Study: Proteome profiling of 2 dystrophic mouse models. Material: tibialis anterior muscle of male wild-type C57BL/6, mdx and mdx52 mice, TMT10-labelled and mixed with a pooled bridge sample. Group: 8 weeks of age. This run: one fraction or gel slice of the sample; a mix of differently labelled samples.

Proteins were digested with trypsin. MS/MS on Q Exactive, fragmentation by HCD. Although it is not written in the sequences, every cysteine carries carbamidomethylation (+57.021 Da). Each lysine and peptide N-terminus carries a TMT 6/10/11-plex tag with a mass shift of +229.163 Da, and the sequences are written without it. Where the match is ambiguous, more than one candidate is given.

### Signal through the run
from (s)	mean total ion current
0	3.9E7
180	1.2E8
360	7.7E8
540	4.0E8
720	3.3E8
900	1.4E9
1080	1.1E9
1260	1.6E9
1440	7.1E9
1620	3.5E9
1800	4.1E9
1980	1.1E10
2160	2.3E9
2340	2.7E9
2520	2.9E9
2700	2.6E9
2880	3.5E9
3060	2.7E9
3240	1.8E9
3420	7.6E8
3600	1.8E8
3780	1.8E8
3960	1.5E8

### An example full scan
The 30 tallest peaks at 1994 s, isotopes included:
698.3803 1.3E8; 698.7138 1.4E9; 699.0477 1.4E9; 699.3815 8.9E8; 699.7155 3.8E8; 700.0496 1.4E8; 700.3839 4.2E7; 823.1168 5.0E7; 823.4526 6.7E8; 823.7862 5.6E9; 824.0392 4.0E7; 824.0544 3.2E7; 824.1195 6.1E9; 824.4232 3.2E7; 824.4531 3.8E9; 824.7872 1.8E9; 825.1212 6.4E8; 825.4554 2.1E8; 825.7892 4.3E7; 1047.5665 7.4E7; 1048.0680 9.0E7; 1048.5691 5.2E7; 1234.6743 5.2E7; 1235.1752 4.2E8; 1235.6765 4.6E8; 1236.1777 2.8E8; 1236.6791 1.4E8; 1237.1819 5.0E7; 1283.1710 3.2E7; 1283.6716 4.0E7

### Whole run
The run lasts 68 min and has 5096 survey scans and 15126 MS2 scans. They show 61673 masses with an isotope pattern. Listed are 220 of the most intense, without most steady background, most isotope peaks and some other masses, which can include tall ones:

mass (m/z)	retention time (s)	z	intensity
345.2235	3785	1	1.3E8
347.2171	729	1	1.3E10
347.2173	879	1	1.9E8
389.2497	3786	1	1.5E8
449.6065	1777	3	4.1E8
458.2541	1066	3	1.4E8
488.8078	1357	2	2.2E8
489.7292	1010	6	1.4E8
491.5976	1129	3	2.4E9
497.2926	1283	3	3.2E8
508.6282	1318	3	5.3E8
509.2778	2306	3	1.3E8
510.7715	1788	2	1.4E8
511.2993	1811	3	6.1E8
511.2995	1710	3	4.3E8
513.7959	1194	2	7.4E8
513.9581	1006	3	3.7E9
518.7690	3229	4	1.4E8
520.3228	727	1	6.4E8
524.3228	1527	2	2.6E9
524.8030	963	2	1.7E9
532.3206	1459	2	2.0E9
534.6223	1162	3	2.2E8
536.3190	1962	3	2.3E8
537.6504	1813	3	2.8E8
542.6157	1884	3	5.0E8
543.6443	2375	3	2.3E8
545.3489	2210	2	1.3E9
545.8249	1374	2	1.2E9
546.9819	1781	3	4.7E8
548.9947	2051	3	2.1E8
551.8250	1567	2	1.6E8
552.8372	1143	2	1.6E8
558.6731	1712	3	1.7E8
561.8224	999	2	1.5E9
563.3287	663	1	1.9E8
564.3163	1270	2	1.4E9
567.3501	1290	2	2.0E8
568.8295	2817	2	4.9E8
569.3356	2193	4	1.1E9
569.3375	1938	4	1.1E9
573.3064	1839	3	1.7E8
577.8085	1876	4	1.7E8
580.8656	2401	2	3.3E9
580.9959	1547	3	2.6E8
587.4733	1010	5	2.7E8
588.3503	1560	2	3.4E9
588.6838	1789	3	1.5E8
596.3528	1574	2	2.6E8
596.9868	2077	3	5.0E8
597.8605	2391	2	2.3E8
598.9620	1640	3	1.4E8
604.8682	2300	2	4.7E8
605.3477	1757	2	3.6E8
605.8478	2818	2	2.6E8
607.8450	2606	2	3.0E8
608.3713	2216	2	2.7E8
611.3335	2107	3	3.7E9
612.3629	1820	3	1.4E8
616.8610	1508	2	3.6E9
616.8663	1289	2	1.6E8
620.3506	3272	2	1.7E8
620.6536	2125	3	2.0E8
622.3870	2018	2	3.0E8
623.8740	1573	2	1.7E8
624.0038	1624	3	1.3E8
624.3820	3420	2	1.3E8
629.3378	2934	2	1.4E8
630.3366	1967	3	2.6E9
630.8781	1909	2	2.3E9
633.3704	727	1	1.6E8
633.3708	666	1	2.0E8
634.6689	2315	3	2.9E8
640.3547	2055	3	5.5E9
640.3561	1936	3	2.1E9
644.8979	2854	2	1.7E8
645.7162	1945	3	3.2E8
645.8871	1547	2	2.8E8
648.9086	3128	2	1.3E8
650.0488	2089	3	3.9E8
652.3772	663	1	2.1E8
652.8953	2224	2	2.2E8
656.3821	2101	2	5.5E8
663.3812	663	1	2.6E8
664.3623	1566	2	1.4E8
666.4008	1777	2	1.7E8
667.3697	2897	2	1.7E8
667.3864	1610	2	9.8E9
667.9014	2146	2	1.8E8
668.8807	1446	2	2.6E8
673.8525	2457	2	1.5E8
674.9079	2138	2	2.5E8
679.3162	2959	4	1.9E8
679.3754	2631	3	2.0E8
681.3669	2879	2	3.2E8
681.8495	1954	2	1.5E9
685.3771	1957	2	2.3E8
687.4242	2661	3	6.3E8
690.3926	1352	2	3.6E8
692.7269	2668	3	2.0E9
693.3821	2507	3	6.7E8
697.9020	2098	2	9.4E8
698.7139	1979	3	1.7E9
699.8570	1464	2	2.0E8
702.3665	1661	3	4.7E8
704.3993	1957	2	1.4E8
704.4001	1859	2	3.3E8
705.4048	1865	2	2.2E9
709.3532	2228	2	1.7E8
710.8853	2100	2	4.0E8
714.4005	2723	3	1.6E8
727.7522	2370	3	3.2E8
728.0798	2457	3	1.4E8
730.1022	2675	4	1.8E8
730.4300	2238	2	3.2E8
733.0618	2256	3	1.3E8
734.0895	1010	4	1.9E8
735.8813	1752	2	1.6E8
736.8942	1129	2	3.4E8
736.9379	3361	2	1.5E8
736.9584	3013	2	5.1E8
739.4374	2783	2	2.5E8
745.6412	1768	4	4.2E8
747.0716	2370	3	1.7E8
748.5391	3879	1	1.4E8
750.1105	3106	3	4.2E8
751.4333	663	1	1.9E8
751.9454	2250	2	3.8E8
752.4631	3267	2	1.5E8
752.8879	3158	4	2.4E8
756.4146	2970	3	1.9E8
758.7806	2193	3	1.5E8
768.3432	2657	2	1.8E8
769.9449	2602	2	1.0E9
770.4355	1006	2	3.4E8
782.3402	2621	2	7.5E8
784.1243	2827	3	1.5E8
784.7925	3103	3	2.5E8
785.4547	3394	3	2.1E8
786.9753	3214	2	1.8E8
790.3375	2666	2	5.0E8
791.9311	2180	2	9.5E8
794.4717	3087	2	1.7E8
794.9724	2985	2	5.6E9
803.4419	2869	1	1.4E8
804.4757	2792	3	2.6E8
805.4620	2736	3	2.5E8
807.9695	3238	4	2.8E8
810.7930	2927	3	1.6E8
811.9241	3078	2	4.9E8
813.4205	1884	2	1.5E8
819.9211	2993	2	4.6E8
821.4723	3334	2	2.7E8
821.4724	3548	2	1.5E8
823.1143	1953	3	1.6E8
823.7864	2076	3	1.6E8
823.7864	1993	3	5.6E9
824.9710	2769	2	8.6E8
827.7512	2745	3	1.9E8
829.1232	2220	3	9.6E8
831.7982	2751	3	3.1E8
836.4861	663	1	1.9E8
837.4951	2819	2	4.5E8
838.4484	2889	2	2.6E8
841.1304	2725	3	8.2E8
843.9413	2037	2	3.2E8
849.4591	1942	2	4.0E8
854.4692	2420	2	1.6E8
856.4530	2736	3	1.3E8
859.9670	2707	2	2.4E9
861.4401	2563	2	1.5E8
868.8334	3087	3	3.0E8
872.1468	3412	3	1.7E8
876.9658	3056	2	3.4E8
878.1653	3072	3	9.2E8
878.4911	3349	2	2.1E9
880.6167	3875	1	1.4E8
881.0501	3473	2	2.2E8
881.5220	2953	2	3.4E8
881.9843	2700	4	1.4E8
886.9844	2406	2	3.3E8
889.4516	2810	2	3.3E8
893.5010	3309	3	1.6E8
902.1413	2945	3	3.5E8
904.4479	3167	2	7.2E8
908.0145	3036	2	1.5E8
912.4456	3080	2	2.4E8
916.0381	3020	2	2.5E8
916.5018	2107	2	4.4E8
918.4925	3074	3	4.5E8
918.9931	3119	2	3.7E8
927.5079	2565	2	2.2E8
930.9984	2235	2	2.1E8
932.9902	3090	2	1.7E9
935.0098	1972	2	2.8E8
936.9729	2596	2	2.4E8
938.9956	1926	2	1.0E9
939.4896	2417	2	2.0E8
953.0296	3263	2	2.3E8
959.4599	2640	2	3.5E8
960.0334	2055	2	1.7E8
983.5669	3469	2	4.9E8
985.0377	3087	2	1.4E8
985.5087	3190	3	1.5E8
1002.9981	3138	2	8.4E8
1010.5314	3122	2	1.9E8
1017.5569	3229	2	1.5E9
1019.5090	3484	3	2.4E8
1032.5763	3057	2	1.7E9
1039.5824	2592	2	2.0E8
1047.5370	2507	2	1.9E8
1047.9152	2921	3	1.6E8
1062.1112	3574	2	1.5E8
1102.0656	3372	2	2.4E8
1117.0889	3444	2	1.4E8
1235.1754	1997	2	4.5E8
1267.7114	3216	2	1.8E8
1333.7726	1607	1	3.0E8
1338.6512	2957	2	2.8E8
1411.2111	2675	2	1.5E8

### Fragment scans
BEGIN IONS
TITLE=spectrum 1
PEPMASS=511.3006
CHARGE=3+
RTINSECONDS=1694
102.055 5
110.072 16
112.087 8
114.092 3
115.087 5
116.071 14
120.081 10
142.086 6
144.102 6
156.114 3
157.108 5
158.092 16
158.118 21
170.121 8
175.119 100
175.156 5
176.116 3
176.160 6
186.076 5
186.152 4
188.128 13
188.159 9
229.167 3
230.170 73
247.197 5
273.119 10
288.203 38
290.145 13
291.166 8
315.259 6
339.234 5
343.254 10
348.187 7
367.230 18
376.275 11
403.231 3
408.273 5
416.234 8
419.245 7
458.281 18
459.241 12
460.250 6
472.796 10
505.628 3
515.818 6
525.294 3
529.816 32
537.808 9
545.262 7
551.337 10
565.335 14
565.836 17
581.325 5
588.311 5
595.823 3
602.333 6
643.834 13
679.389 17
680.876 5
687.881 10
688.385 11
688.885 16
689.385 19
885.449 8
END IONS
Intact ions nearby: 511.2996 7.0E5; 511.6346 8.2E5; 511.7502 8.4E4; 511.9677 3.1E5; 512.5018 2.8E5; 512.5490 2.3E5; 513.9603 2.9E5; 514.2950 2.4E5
Identified fragments: 175.119: y1; 290.145: y2; 403.231: y3; 588.311: y5; 537.808: y7++; 343.254: b1; 458.281: b2; 408.273: b3++; 472.796: b4++; 529.816: b5++; 565.335: b6++; 679.389: b8++; 157.108: y1-H2O; 158.092: y1-NH3; 273.119: y2-NH3; 315.259: a1; 505.628: prec-NH3+++; 602.333: internal DKE; 102.055: imm. E; 112.087: imm. R-NH3; 230.170: whole tag; 565.836: b6++ isotope
Matches:
  LDKENAIDR	50%
  LDKENALDR	50%

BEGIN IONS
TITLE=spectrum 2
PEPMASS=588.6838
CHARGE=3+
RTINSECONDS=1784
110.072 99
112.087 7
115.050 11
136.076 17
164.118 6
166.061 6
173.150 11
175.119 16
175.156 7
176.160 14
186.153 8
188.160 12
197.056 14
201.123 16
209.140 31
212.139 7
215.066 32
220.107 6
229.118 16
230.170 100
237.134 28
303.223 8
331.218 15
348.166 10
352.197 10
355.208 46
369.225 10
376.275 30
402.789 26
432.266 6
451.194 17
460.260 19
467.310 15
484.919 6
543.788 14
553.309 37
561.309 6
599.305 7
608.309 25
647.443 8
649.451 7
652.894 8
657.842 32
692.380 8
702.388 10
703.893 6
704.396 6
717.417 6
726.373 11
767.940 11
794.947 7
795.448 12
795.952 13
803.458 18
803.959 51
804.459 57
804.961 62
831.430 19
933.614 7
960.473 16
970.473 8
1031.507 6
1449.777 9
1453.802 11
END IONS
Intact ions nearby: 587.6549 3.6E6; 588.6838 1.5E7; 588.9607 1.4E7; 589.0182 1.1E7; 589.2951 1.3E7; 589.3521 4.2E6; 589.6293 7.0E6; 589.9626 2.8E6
Identified fragments: 376.275: y1; 402.789: y3++; 933.614: y4; 467.310: y4++; 652.894: y7++; 717.417: y8++; 331.218: b1; 460.260: b2; 702.388: b4; 831.430: b5; 960.473: b6; 1031.507: b7; 303.223: a1; 432.266: a2; 561.309: a3; 230.170: whole tag
Matches:
  TEELEEAKK	99%

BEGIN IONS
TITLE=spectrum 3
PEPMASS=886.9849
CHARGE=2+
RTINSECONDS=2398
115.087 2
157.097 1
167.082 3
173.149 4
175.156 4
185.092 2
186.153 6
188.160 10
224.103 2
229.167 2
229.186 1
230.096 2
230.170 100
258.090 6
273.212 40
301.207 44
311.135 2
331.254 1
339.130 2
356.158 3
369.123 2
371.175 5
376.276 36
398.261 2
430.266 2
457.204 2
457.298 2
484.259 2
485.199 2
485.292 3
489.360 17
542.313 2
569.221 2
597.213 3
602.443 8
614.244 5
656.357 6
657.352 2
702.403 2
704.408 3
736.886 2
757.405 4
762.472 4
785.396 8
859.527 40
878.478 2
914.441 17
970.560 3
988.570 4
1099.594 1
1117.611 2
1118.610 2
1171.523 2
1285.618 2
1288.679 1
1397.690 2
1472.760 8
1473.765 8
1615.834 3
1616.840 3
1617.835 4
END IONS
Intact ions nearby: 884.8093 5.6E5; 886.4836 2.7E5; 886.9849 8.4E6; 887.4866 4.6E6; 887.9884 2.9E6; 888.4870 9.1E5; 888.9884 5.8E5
Identified fragments: 376.276: y1; 489.360: y2; 602.443: y3; 762.472: y4; 859.527: y5; 988.570: y6; 1117.611: y7; 1288.679: y9; 1472.760: y11; 736.886: y11++; 301.207: b1; 398.261: b2; 485.292: b3; 542.313: b4; 656.357: b5; 785.396: b6; 914.441: b7; 1171.523: b9; 1397.690: b11; 970.560: y6-H2O; 1099.594: y7-H2O; 273.212: a1; 457.298: a3; 757.405: a6; 878.478: prec-NH3++; 157.097: internal PS-CO; 167.082: internal PS-H2O; 185.092: internal PS; 230.096: internal PC-CO; 258.090: internal PC; 356.158: internal PSGN; 371.175: internal PCL; 484.259: internal PCLL; 485.199: internal PSGNE; 614.244: internal PSGNEE; 230.170: whole tag; 1118.610: y7 isotope; 1473.765: y11 isotope
Matches:
  APSGNEEPCLLK	99%

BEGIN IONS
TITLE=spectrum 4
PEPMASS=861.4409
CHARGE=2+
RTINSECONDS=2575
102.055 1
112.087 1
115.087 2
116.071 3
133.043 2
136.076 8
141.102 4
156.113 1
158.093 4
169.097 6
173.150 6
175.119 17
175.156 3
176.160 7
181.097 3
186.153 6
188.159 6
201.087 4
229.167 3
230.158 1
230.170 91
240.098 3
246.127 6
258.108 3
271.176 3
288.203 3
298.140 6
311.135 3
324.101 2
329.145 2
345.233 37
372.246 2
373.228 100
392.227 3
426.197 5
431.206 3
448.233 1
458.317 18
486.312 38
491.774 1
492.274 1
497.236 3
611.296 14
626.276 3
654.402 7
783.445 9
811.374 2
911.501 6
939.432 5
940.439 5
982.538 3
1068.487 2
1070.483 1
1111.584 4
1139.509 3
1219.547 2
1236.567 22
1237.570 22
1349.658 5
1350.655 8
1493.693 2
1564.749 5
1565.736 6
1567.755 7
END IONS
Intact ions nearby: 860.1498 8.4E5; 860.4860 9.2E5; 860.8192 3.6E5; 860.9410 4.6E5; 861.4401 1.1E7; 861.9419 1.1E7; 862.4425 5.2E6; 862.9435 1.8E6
Identified fragments: 175.119: y1; 288.203: y2; 448.233: y3; 611.296: y4; 811.374: y6; 939.432: y7; 1068.487: y8; 1139.509: y9; 1236.567: y10; 1349.658: y11; 373.228: b1; 486.312: b2; 654.402: b4; 783.445: b5; 911.501: b6; 982.538: b7; 1111.584: b8; 158.093: y1-NH3; 271.176: y2-NH3; 431.206: y3-NH3; 1219.547: y10-NH3; 345.233: a1; 458.317: a2; 141.102: internal PA-CO; 169.097: internal PA; 201.087: internal AE; 240.098: internal EQ-H2O; 258.108: internal EQ; 298.140: internal PAE; 311.135: internal AEQ-H2O; 324.101: internal YC; 329.145: internal AEQ; 426.197: internal PAEQ; 497.236: internal PAEQA; 626.276: internal PAEQAE; 102.055: imm. E; 112.087: imm. R-NH3; 133.043: imm. C(cam); 136.076: imm. Y; 230.170: whole tag; 940.439: y7 isotope; 1237.570: y10 isotope; 1350.655: y11 isotope
Matches:
  E[Methyl]LPAEQAEYCIR	90%

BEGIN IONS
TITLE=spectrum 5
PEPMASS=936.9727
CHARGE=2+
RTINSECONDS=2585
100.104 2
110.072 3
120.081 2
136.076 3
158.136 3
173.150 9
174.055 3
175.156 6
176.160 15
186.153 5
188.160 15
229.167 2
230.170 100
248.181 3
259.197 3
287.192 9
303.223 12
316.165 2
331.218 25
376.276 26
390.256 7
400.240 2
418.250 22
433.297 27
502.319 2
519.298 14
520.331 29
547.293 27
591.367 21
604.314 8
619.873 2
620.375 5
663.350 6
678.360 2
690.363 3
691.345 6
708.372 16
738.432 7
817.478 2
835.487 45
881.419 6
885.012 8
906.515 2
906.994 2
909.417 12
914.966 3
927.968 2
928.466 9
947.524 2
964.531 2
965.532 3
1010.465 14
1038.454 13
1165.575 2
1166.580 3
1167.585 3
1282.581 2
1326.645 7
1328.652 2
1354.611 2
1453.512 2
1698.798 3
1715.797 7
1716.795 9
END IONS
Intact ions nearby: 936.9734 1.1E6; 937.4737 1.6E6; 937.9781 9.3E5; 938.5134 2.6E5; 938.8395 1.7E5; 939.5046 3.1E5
Identified fragments: 376.276: y1; 433.297: y2; 520.331: y3; 591.367: y4; 738.432: y5; 835.487: y6; 964.531: y7; 1326.645: y10; 331.218: b1; 418.250: b2; 547.293: b3; 604.314: b4; 691.345: b5; 909.417: b6; 1038.454: b7; 1282.581: b9; 502.319: y3-H2O; 817.478: y6-H2O; 1165.575: y8-NH3; 400.240: b2-H2O; 303.223: a1; 390.256: a2; 519.298: a3; 663.350: a5; 881.419: a6; 1010.465: a7; 927.968: prec-H2O++; 928.466: prec-NH3++; 316.165: internal PFA; 120.081: imm. F; 230.170: whole tag
Matches:
  TSEGSW[Dioxidation]EPFASGK	90%

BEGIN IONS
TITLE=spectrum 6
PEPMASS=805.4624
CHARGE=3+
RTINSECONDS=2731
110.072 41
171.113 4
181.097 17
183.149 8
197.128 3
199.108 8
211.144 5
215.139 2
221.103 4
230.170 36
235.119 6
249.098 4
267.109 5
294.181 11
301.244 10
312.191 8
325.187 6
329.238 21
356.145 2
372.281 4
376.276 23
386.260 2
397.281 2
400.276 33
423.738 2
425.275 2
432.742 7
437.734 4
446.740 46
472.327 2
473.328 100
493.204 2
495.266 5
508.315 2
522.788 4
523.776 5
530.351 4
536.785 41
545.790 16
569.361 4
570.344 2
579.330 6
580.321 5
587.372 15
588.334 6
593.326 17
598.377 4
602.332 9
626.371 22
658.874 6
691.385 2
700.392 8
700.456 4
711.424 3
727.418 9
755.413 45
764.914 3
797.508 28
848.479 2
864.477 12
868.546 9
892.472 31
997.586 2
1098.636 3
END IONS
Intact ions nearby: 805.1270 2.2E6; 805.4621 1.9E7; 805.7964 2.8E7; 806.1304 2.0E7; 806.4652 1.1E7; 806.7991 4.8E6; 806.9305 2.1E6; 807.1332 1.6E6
Identified fragments: 376.276: y1; 473.328: y2; 587.372: y3; 700.456: y4; 797.508: y5; 868.546: y6; 997.586: y7; 1098.636: y8; 329.238: b1; 400.276: b2; 626.371: b4; 755.413: b5; 892.472: b6; 446.740: b6++; 495.266: b7++; 545.790: b8++; 602.332: b9++; 658.874: b10++; 569.361: y3-H2O; 570.344: y3-NH3; 437.734: b6-H2O++; 536.785: b8-H2O++; 593.326: b9-H2O++; 700.392: b11-H2O++; 764.914: b12-H2O++; 301.244: a1; 372.281: a2; 598.377: a4; 727.418: a5; 864.477: a6; 171.113: internal PT-CO; 181.097: internal PT-H2O; 183.149: internal PL-CO; 197.128: internal TL-H2O; 199.108: internal PT; 211.144: internal PL; 215.139: internal TL; 235.119: internal HP; 249.098: internal EH-H2O; 267.109: internal EH; 294.181: internal PTL-H2O; 312.191: internal PTL; 325.187: internal PLN; 356.145: internal PEE; 425.275: internal PTLL; 493.204: internal PEEH; 110.072: imm. H; 230.170: whole tag
Matches:
  VAPEEHPTLLTEAPLNPK	99%

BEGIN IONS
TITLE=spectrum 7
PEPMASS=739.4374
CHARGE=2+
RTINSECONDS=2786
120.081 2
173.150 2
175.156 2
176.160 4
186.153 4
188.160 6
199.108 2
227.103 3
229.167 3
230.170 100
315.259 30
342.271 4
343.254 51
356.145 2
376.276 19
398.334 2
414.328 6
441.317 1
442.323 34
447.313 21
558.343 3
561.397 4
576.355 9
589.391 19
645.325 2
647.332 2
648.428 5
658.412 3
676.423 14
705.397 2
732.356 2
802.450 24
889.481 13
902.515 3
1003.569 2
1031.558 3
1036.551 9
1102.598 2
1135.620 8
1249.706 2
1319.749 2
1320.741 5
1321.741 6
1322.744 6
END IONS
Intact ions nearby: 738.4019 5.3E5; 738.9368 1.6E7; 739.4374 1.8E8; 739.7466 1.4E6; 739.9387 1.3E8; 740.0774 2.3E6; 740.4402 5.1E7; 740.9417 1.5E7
Identified fragments: 376.276: y1; 447.313: y2; 576.355: y3; 705.397: y4; 802.450: y5; 889.481: y6; 1036.551: y7; 1135.620: y8; 343.254: b1; 442.323: b2; 589.391: b3; 676.423: b4; 902.515: b6; 1031.558: b7; 1102.598: b8; 558.343: y3-H2O; 658.412: b4-H2O; 315.259: a1; 414.328: a2; 561.397: a3; 648.428: a4; 1003.569: a7; 199.108: internal PE-CO; 227.103: internal PE; 356.145: internal PEE; 120.081: imm. F; 230.170: whole tag
Matches:
  IVFSPEEAK	99%

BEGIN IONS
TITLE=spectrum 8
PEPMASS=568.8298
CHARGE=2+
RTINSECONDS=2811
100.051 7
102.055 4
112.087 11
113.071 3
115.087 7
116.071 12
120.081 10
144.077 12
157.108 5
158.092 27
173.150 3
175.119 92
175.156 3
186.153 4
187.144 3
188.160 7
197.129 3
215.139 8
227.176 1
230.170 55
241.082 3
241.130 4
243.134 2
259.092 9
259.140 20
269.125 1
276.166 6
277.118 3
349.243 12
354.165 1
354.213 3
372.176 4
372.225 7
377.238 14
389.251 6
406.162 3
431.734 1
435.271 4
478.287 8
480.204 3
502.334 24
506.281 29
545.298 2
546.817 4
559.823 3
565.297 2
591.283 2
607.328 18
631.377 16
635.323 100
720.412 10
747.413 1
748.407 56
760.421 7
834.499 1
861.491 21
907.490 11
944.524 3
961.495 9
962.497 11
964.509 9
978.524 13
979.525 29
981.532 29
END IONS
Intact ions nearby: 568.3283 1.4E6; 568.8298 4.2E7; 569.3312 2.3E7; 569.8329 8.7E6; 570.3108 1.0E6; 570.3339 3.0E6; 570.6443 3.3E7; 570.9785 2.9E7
Identified fragments: 175.119: y1; 276.166: y2; 389.251: y3; 502.334: y4; 631.377: y5; 760.421: y6; 377.238: b1; 506.281: b2; 635.323: b3; 748.407: b4; 861.491: b5; 157.108: y1-H2O; 158.092: y1-NH3; 259.140: y2-NH3; 372.225: y3-NH3; 944.524: b6-H2O; 349.243: a1; 478.287: a2; 607.328: a3; 720.412: a4; 559.823: prec-H2O++; 187.144: internal LT-CO; 197.129: internal LT-H2O; 215.139: internal LT; 227.176: internal IL; 241.082: internal EE-H2O; 243.134: internal EI; 259.092: internal EE; 354.165: internal EEI-H2O; 372.176: internal EEI; 102.055: imm. E; 112.087: imm. R-NH3; 120.081: imm. F; 230.170: whole tag
Matches:
  FEEILTR	99%

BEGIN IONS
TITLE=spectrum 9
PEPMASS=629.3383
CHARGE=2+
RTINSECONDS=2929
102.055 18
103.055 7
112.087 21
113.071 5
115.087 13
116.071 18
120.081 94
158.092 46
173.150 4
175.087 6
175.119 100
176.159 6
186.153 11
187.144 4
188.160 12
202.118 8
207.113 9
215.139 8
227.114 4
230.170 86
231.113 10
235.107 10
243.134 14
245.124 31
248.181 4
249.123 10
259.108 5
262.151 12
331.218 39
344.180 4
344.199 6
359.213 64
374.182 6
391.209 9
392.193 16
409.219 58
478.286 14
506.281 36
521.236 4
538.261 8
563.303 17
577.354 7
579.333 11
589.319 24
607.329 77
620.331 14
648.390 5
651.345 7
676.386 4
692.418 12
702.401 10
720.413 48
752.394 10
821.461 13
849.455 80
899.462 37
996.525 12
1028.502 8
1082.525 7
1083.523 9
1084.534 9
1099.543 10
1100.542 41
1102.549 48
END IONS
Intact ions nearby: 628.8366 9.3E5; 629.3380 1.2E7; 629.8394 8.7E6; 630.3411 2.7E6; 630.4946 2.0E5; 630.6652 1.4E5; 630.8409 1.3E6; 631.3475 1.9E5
Identified fragments: 175.119: y1; 262.151: y2; 409.219: y3; 538.261: y4; 651.345: y5; 752.394: y6; 899.462: y7; 359.213: b1; 506.281: b2; 607.329: b3; 720.413: b4; 849.455: b5; 996.525: b6; 158.092: y1-NH3; 245.124: y2-NH3; 391.209: y3-H2O; 392.193: y3-NH3; 521.236: y4-NH3; 589.319: b3-H2O; 702.401: b4-H2O; 331.218: a1; 478.286: a2; 579.333: a3; 692.418: a4; 821.461: a5; 620.331: prec-H2O++; 187.144: internal TL-CO; 207.113: internal FS-CO; 215.139: internal TL; 231.113: internal FT-H2O; 235.107: internal FS; 243.134: internal LE; 249.123: internal FT; 344.180: internal TLE; 102.055: imm. E; 112.087: imm. R-NH3; 120.081: imm. F; 230.170: whole tag
Matches:
  EFTLEFSR	99%

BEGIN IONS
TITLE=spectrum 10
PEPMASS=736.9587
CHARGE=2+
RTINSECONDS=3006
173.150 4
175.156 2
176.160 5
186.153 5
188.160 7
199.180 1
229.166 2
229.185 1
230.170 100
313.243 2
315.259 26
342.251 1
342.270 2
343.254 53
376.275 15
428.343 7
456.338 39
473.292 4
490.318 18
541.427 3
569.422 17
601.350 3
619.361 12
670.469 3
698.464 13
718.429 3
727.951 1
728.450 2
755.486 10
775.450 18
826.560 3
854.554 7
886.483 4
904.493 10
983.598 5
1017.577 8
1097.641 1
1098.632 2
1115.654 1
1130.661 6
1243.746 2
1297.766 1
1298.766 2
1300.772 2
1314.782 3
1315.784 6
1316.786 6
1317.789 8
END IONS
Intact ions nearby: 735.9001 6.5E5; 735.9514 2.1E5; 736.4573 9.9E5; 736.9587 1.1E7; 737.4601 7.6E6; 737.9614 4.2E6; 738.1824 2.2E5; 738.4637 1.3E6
Identified fragments: 376.275: y1; 490.318: y2; 619.361: y3; 718.429: y4; 775.450: y5; 904.493: y6; 1017.577: y7; 1130.661: y8; 343.254: b1; 456.338: b2; 569.422: b3; 698.464: b4; 755.486: b5; 854.554: b6; 983.598: b7; 1097.641: b8; 473.292: y2-NH3; 601.350: y3-H2O; 886.483: y6-H2O; 315.259: a1; 428.343: a2; 541.427: a3; 670.469: a4; 826.560: a6; 727.951: prec-H2O++; 728.450: prec-NH3++; 230.170: whole tag
Matches:
  LLLEGVENK	99%

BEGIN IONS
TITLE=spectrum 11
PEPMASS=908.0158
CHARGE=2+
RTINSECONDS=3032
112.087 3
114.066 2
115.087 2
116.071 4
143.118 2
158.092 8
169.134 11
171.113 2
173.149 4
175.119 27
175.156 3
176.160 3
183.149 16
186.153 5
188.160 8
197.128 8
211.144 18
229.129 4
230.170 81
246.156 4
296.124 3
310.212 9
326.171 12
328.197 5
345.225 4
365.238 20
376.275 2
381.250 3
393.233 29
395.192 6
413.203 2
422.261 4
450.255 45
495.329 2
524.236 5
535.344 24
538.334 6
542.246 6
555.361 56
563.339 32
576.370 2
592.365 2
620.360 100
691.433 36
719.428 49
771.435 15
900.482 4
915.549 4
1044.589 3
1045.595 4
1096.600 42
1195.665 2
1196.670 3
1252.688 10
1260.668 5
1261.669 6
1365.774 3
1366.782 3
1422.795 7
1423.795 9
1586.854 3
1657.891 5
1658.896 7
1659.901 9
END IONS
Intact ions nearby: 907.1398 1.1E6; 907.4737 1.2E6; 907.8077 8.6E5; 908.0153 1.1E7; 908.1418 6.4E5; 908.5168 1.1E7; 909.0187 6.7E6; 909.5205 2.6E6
Identified fragments: 175.119: y1; 246.156: y2; 345.225: y3; 555.361: y5; 771.435: y7; 900.482: y8; 1096.600: y10; 1195.665: y11; 1252.688: y12; 1365.774: y13; 1422.795: y14; 393.233: b1; 450.255: b2; 563.339: b3; 620.360: b4; 719.428: b5; 915.549: b7; 1044.589: b8; 1260.668: b10; 158.092: y1-NH3; 229.129: y2-NH3; 328.197: y3-NH3; 538.334: y5-NH3; 365.238: a1; 422.261: a2; 535.344: a3; 592.365: a4; 691.433: a5; 143.118: internal GL-CO; 169.134: internal VP-CO; 171.113: internal GL; 183.149: internal PI-CO; 197.128: internal VP; 211.144: internal PI; 310.212: internal PIV; 326.171: internal PVE; 381.250: internal PIVA; 413.203: internal PVES; 542.246: internal PVESE; 112.087: imm. R-NH3; 230.170: whole tag; 1045.595: b8 isotope; 1196.670: y11 isotope; 1261.669: b10 isotope; 1366.782: y13 isotope; 1423.795: y14 isotope
Matches:
  YGLGVPVESEPIVAR	99%

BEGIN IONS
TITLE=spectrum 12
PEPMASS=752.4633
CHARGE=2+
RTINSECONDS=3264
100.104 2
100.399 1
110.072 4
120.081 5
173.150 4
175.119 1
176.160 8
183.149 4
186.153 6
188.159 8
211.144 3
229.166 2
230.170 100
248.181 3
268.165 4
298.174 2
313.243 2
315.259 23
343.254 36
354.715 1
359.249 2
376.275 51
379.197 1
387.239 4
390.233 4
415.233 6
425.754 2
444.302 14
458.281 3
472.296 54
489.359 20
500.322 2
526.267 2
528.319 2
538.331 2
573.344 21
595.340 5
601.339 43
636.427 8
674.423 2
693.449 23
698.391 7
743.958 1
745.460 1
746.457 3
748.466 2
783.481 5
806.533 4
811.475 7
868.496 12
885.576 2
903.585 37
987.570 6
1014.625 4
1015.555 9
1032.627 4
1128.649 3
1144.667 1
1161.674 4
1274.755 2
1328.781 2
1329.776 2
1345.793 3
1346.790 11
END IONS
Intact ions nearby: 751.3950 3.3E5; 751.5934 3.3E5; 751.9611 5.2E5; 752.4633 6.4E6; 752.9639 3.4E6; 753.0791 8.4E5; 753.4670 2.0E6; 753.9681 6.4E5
Identified fragments: 376.275: y1; 489.359: y2; 636.427: y3; 693.449: y4; 806.533: y5; 903.585: y6; 1032.627: y7; 1161.674: y8; 343.254: b1; 472.296: b2; 601.339: b3; 698.391: b4; 811.475: b5; 868.496: b6; 1015.555: b7; 1128.649: b8; 359.249: y1-NH3; 1014.625: y7-H2O; 315.259: a1; 444.302: a2; 573.344: a3; 783.481: a5; 987.570: a7; 183.149: internal PL-CO; 211.144: internal PL; 268.165: internal PLG; 415.233: internal PLGF; 528.319: internal PLGFI; 120.081: imm. F; 230.170: whole tag
Matches:
  LEEPLGFIK	99%

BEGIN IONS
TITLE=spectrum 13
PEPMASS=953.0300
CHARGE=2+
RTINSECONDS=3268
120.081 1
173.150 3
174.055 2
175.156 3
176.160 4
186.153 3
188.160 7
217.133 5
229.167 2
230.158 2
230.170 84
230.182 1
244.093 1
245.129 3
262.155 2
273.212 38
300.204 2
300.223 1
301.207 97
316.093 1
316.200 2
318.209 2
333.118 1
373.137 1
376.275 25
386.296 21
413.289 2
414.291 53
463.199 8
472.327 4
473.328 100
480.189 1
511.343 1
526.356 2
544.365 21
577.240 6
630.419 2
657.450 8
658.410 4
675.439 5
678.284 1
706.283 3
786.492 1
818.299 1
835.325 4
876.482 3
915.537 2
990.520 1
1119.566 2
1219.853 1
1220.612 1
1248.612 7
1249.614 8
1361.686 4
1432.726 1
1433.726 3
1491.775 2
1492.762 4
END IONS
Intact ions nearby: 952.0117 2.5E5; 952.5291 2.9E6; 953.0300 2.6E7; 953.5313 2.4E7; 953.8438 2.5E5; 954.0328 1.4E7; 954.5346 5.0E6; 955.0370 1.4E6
Identified fragments: 376.275: y1; 473.328: y2; 544.365: y3; 657.450: y4; 786.492: y5; 915.537: y6; 1491.775: y10; 301.207: b1; 414.291: b2; 511.343: b3; 658.410: b4; 876.482: b5; 990.520: b6; 1119.566: b7; 1248.612: b8; 1361.686: b9; 1432.726: b10; 526.356: y3-H2O; 273.212: a1; 386.296: a2; 630.419: a4; 1220.612: a8; 217.133: internal PF-CO; 244.093: internal NE; 245.129: internal PF; 333.118: internal W[Dioxidation]N; 373.137: internal NEE; 463.199: internal PFW[Dioxidation]; 480.189: internal FW[Dioxidation]N; 577.240: internal PFW[Dioxidation]N; 706.283: internal PFW[Dioxidation]NE; 835.325: internal PFW[Dioxidation]NEE; 120.081: imm. F; 230.170: whole tag; 1249.614: b8 isotope
Matches:
  ALPFW[Dioxidation]NEEIAPK	90%

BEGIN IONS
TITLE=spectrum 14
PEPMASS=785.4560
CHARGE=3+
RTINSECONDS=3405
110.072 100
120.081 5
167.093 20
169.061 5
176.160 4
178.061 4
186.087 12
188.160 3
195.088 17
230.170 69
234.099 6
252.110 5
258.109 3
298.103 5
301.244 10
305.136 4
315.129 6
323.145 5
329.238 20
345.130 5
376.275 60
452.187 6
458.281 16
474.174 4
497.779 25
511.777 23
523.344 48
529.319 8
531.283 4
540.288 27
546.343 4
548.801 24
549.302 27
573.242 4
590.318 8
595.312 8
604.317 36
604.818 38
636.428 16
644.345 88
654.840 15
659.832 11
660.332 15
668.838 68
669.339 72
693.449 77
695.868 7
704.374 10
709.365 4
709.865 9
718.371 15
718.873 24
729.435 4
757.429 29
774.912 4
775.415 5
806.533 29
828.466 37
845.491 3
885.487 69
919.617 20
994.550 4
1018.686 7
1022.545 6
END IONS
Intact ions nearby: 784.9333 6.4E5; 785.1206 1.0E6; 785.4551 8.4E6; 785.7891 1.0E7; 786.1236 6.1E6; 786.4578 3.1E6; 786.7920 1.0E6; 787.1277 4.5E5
Identified fragments: 376.275: y1; 523.344: y2; 636.428: y3; 693.449: y4; 806.533: y5; 919.617: y6; 1018.686: y7; 329.238: b1; 458.281: b2; 529.319: b3; 644.345: b4; 757.429: b5; 828.466: b6; 885.487: b7; 1022.545: b8; 511.777: b8++; 540.288: b9++; 604.317: b10++; 668.838: b11++; 718.371: b12++; 774.912: b13++; 531.283: b9-H2O++; 595.312: b10-H2O++; 659.832: b11-H2O++; 709.365: b12-H2O++; 709.865: b12-NH3++; 301.244: a1; 729.435: a5; 994.550: a8; 167.093: internal GH-CO; 186.087: internal GQ; 195.088: internal GH; 252.110: internal GHG; 258.109: internal QE; 315.129: internal GQE; 323.145: internal HGQ; 452.187: internal HGQE; 110.072: imm. H; 120.081: imm. F; 230.170: whole tag; 604.818: b10++ isotope; 660.332: b11-H2O++ isotope; 669.339: b11++ isotope; 718.873: b12++ isotope; 775.415: b13++ isotope
Matches:
  VEADLAGHGQEVLIGLFK	99%

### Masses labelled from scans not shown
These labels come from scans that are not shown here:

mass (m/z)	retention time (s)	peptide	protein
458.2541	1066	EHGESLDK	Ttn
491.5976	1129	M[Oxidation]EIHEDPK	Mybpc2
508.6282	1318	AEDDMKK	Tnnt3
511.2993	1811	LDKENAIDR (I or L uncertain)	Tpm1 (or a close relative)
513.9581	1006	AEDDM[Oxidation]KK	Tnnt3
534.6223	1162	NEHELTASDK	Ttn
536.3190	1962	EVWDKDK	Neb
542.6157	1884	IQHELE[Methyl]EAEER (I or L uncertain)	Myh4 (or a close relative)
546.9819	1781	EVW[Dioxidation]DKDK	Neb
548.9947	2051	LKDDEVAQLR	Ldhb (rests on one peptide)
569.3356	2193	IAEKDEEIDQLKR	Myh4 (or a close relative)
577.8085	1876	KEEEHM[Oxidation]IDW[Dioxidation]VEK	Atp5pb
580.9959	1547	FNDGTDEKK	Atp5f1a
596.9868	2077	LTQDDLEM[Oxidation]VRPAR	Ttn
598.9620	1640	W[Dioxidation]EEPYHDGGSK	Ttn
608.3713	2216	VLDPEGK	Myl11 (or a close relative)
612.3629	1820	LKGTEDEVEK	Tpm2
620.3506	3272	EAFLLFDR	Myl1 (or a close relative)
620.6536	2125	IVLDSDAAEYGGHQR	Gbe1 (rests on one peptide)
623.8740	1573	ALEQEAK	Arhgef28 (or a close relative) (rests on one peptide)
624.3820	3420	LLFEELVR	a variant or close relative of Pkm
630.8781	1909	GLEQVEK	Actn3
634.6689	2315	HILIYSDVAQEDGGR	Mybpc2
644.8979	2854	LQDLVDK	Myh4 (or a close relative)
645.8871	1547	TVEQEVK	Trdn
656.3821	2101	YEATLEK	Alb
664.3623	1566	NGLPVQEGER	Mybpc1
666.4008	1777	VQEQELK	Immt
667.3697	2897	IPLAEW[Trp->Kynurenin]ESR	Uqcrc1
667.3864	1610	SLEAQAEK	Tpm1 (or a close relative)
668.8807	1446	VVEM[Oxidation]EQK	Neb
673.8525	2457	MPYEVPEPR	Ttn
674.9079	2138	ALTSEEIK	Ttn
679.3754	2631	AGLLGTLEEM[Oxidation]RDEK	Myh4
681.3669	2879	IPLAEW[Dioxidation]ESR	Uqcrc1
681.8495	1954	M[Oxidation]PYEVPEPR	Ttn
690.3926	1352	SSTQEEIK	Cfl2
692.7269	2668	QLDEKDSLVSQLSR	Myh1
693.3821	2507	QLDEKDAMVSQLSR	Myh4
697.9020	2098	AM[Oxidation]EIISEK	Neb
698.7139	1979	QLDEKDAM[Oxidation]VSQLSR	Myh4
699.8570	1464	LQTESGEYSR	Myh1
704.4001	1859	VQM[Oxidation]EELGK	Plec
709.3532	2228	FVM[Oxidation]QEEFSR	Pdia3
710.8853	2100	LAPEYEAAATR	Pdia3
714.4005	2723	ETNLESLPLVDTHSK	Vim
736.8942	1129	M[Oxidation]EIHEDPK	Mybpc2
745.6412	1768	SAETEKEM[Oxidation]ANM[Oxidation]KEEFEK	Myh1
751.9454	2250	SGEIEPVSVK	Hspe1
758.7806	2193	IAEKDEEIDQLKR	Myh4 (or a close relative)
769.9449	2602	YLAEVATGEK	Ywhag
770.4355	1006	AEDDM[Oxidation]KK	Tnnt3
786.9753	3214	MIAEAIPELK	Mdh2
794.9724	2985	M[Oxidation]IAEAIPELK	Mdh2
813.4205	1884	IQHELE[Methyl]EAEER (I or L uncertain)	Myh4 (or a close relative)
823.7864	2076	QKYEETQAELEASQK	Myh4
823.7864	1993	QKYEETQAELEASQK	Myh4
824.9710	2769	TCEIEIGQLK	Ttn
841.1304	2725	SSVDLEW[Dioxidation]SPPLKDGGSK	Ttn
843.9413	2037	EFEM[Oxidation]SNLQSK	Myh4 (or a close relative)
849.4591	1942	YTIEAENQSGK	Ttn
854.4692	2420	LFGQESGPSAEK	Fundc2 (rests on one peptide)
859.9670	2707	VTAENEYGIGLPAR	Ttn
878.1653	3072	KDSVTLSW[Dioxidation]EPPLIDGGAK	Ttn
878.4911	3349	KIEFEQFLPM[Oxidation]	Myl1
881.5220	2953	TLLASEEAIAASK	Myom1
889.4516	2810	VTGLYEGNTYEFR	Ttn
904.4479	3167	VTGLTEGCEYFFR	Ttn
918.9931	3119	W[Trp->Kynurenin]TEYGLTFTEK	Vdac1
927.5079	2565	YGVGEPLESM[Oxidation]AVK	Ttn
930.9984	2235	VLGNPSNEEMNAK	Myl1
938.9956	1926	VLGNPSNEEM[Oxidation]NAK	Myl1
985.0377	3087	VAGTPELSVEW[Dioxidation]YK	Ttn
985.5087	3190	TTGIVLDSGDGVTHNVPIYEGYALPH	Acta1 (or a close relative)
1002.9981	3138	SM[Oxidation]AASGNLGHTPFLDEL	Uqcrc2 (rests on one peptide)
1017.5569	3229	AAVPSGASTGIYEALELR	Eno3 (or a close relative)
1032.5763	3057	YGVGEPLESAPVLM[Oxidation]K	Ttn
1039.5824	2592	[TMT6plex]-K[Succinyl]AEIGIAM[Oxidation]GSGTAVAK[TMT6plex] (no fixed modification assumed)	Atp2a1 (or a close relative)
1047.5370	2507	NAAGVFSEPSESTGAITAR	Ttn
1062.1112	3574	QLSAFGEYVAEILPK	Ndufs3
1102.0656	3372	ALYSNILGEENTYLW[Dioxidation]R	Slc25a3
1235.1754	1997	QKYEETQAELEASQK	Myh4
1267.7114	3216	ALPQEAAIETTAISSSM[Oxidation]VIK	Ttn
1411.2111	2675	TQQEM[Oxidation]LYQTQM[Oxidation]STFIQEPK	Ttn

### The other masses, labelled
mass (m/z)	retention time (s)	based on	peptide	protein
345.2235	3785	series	probably a PEG-type polymer or detergent, in a series with steps of C2H4O	-
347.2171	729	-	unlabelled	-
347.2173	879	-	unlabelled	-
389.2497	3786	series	probably a PEG-type polymer or detergent, in a series with steps of C2H4O	-
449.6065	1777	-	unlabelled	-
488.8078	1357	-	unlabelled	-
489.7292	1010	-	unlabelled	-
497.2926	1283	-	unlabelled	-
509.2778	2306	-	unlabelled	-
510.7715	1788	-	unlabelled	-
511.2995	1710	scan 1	LDKENAIDR (I or L uncertain)	Tpm1 (or a close relative)
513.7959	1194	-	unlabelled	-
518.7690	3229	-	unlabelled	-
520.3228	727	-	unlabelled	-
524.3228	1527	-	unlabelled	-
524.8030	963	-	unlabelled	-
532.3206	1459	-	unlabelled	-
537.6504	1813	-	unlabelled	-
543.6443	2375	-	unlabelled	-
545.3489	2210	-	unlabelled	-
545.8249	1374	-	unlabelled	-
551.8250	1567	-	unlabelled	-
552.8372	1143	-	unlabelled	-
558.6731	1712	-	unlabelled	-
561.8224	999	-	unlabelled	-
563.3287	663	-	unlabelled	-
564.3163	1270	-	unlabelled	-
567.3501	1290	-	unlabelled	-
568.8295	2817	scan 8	FEEILTR	Ckm
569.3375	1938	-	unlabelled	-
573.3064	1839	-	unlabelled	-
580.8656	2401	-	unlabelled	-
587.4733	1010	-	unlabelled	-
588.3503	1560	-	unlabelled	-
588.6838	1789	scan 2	TEELEEAKK	Myh4 (or a close relative)
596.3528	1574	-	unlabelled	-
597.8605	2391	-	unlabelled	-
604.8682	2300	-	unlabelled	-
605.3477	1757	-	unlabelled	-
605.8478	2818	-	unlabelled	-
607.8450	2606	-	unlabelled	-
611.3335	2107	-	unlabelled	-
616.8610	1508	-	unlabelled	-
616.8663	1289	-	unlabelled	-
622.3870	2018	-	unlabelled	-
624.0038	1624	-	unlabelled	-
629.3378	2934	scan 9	EFTLEFSR	Atp2a1 (or a close relative)
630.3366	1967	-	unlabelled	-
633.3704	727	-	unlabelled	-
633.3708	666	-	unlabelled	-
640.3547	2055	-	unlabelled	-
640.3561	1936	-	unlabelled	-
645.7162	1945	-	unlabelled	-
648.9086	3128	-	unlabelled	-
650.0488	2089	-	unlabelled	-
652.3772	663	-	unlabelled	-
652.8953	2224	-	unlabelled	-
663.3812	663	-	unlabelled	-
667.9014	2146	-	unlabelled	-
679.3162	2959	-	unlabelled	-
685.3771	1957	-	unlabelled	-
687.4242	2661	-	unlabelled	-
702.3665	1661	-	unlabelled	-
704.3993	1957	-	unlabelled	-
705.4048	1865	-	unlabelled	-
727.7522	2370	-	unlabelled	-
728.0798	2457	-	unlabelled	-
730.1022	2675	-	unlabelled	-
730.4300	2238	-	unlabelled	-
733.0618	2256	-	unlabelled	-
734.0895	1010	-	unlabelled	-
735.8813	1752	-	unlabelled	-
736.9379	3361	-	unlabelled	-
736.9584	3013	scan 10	LLLEGVENK	Acsl1
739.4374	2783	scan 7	IVFSPEEAK	Sucla2
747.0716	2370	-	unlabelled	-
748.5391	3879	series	probably a PEG-type polymer or detergent, in a series with steps of C2H4O	-
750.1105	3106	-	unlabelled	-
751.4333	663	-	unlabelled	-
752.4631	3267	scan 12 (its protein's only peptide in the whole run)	LEEPLGFIK	Sypl2 (rests on one peptide)
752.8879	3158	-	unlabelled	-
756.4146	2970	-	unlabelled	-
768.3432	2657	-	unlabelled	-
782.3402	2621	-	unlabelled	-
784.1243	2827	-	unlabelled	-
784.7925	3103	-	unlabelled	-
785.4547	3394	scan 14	VEADLAGHGQEVLIGLFK	Mb
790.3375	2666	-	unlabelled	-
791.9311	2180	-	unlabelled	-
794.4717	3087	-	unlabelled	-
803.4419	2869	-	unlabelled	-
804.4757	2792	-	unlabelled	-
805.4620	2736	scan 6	VAPEEHPTLLTEAPLNPK	Acta1 (or a close relative)
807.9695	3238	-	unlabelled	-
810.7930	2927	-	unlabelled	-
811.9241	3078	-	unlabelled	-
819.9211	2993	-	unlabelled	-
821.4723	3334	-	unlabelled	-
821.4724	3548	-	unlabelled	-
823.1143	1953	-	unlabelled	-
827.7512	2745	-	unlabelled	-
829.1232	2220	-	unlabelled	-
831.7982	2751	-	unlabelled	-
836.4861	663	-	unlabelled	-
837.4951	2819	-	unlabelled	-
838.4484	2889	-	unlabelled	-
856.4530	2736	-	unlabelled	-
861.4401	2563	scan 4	E[Methyl]LPAEQAEYCIR	Actn3
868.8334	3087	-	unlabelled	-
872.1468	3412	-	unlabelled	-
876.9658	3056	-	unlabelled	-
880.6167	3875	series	probably a PEG-type polymer or detergent, in a series with steps of C2H4O	-
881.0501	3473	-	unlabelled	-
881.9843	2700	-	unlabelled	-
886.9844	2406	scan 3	APSGNEEPCLLK	Flnc
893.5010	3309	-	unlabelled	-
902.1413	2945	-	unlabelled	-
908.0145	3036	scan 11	YGLGVPVESEPIVAR	Ttn
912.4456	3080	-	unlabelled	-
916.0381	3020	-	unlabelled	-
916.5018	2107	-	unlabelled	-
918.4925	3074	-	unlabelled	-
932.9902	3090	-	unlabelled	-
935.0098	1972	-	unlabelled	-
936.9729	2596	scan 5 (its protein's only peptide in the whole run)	TSEGSW[Dioxidation]EPFASGK	Ttr (rests on one peptide)
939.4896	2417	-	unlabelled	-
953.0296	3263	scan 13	ALPFW[Dioxidation]NEEIAPK	Pgam2
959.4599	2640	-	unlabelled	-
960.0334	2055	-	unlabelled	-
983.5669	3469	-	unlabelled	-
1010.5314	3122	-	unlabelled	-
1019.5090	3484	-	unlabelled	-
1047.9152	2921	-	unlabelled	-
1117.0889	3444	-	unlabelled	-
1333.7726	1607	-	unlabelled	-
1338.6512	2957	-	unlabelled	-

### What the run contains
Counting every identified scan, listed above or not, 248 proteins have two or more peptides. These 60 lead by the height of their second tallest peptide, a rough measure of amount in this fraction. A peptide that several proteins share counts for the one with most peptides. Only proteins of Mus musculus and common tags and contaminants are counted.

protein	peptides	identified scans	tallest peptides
Titin (Ttn, A2ASS6)	248	346	2.4E9 1.7E9 1.5E9
Myosin light chain 1/3, skeletal muscle isoform (Myl1, P05977)	11	20	2.1E9 1.0E9 1.7E8
Tropomyosin alpha-1 chain (Tpm1, P58771)	23	68	9.8E9 6.1E8 1.0E8
Myosin-4 (Myh4, Q5SX39)	83	169	1.7E9 5.2E8 5.0E8
Nebulin (Neb, A0A571BF58)	71	90	9.4E8 4.7E8 2.6E8
Myosin-1 (Myh1, Q5SX40)	28	45	2.0E9 4.2E8 2.0E8
Myosin-binding protein C, fast-type (Mybpc2, Q5XKE0)	20	31	2.4E9 2.9E8 5.8E7
Albumin (Alb, P07724)	12	17	5.5E8 2.9E8 3.1E7
Myosin regulatory light chain 11 (Myl11, P97457)	14	34	2.2E9 2.7E8 1.1E8
Actin, alpha skeletal muscle (Acta1, P68134)	12	20	2.5E8 2.0E8 1.7E8
Protein disulfide-isomerase A3 (Pdia3, P27773)	3	7	4.0E8 1.7E8 2.5E7
Alpha-actinin-3 (Actn3, O88990)	25	37	2.3E9 1.5E8 1.1E8
Sarcoplasmic/endoplasmic reticulum calcium ATPase 1 (Atp2a1, Q8R429)	26	36	2.0E8 1.4E8 9.4E7
Filamin-C (Flnc, Q8VHX6)	12	17	3.3E8 1.3E8 1.9E7
Beta-enolase (Eno3, P21550)	11	15	1.5E9 1.1E8 3.6E7
Pyruvate kinase PKM (Pkm, P52480)	10	11	1.3E8 1.1E8 2.4E7
ATP synthase F(1) complex subunit alpha, mitochondrial (Atp5f1a, Q03265)	11	19	2.6E8 9.0E7 2.1E7
Plectin (Plec, Q9QXS1)	29	35	3.3E8 7.2E7 7.0E7
Glycogen phosphorylase, muscle form (Pygm, Q9WUB3)	18	27	1.5E8 6.4E7 3.7E7
Tropomyosin beta chain (Tpm2, P58774)	15	18	1.4E8 6.2E7 2.4E7
Fructose-bisphosphate aldolase A (Aldoa, P05064)	9	13	1.0E8 6.2E7 4.3E7
Myoglobin (Mb, P04247)	2	2	2.1E8 6.2E7
Obscurin (Obscn, A2AAJ9)	14	14	9.5E7 6.0E7 5.9E6
Malate dehydrogenase, mitochondrial (Mdh2, P08249)	5	16	5.6E9 5.2E7 3.9E7
Alpha-actinin-2 (Actn2, Q9JI91)	13	18	7.3E7 5.0E7 2.4E7
Creatine kinase M-type (Ckm, P07310)	9	16	4.9E8 4.4E7 1.1E7
Clathrin heavy chain 1 (Cltc, Q68FD5)	2	2	1.0E8 3.7E7
Long-chain-fatty-acid--CoA ligase 1 (Acsl1, P41216)	4	5	5.1E8 3.4E7 1.5E6
ATP-dependent 6-phosphofructokinase, muscle type (Pfkm, P47857)	2	3	4.3E7 3.1E7
Parvalbumin alpha (Pvalb, P32848)	8	14	4.5E7 3.0E7 1.7E7
Troponin T, fast skeletal muscle (Tnnt3, Q9QZ47)	10	20	5.3E8 2.9E7 6.3E6
14-3-3 protein gamma (Ywhag, P61982)	4	6	1.0E9 2.9E7 8.7E6
Adenylate kinase isoenzyme 1 (Ak1, Q9R0Y5)	4	7	4.5E7 2.8E7 3.2E6
Glyceraldehyde-3-phosphate dehydrogenase (Gapdh, P16858)	4	6	3.4E7 2.7E7 2.0E7
Striated muscle-specific serine/threonine-protein kinase (Speg, Q62407)	4	4	1.1E8 2.7E7 1.0E7
SUN domain-containing protein 2 (Sun2, Q8BJS4)	4	4	5.4E7 2.7E7 1.1E7
Protein unc-45 homolog B (Unc45b, Q8CGY6)	2	2	7.2E7 2.7E7
Myosin-8 (Myh8, P13542)	6	7	9.5E7 2.6E7 3.4E6
Myosin-9 (Myh9, Q8VDD5)	5	6	7.6E7 2.4E7 4.4E6
Cytochrome b-c1 complex subunit 7 (Uqcrb, Q9D855)	3	3	5.1E7 2.4E7 7.3E6
Aspartate aminotransferase, cytoplasmic (Got1, P05201)	5	5	5.6E7 2.3E7 1.4E6
Myosin-7 (Myh7, Q91Z83) (or a close relative)	6	7	5.4E7 2.1E7 2.0E7
Myomesin 2 (Myom2, Q14BI5)	10	11	1.2E8 2.0E7 1.5E7
Electron transfer flavoprotein subunit alpha, mitochondrial (Etfa, Q99LC5)	4	4	3.6E7 1.8E7 4.1E6
Myc box-dependent-interacting protein 1 (Bin1, O08539)	4	4	4.9E7 1.8E7 2.9E6
Destrin (Dstn, Q9R0P5)	2	4	1.0E8 1.8E7
Stress-induced-phosphoprotein 1 (Stip1, Q60864)	2	2	3.9E7 1.8E7
L-lactate dehydrogenase A chain (Ldha, P06151)	4	4	4.3E7 1.7E7 3.2E6
Triadin (Trdn, E9Q9K5)	2	4	2.8E8 1.7E7
Myosin-binding protein C, slow-type (Mybpc1, Q6P6L5)	12	13	1.4E8 1.6E7 1.0E7
Collagen alpha-1(I) chain (Col1a1, P11087)	5	6	6.4E7 1.6E7 3.3E6
ATP synthase F(1) complex catalytic subunit beta, mitochondrial (Atp5f1b, P56480)	4	6	4.1E7 1.6E7 6.4E6
Troponin C, skeletal muscle (Tnnc2, P20801)	8	11	6.0E7 1.5E7 4.7E6
Vimentin (Vim, P20152)	4	7	1.6E8 1.5E7 1.1E6
Isocitrate dehydrogenase [NAD] subunit alpha, mitochondrial (Idh3a, Q9D6R2)	5	5	2.6E7 1.5E7 2.6E6
Heat shock cognate 71 kDa protein (Hspa8, P63017)	8	11	4.5E7 1.4E7 7.5E6
Heat shock protein HSP 90-beta (Hsp90ab1, P11499)	5	9	6.2E7 1.3E7 2.9E6
Aconitate hydratase, mitochondrial (Aco2, Q99KI0)	10	13	1.7E7 1.2E7 8.1E6
60 kDa heat shock protein, mitochondrial (Hspd1, P63038)	3	3	2.6E7 1.2E7 2.5E6
FAS-associated factor 1 (Faf1, P54731)	3	3	1.6E7 1.2E7 6.7E5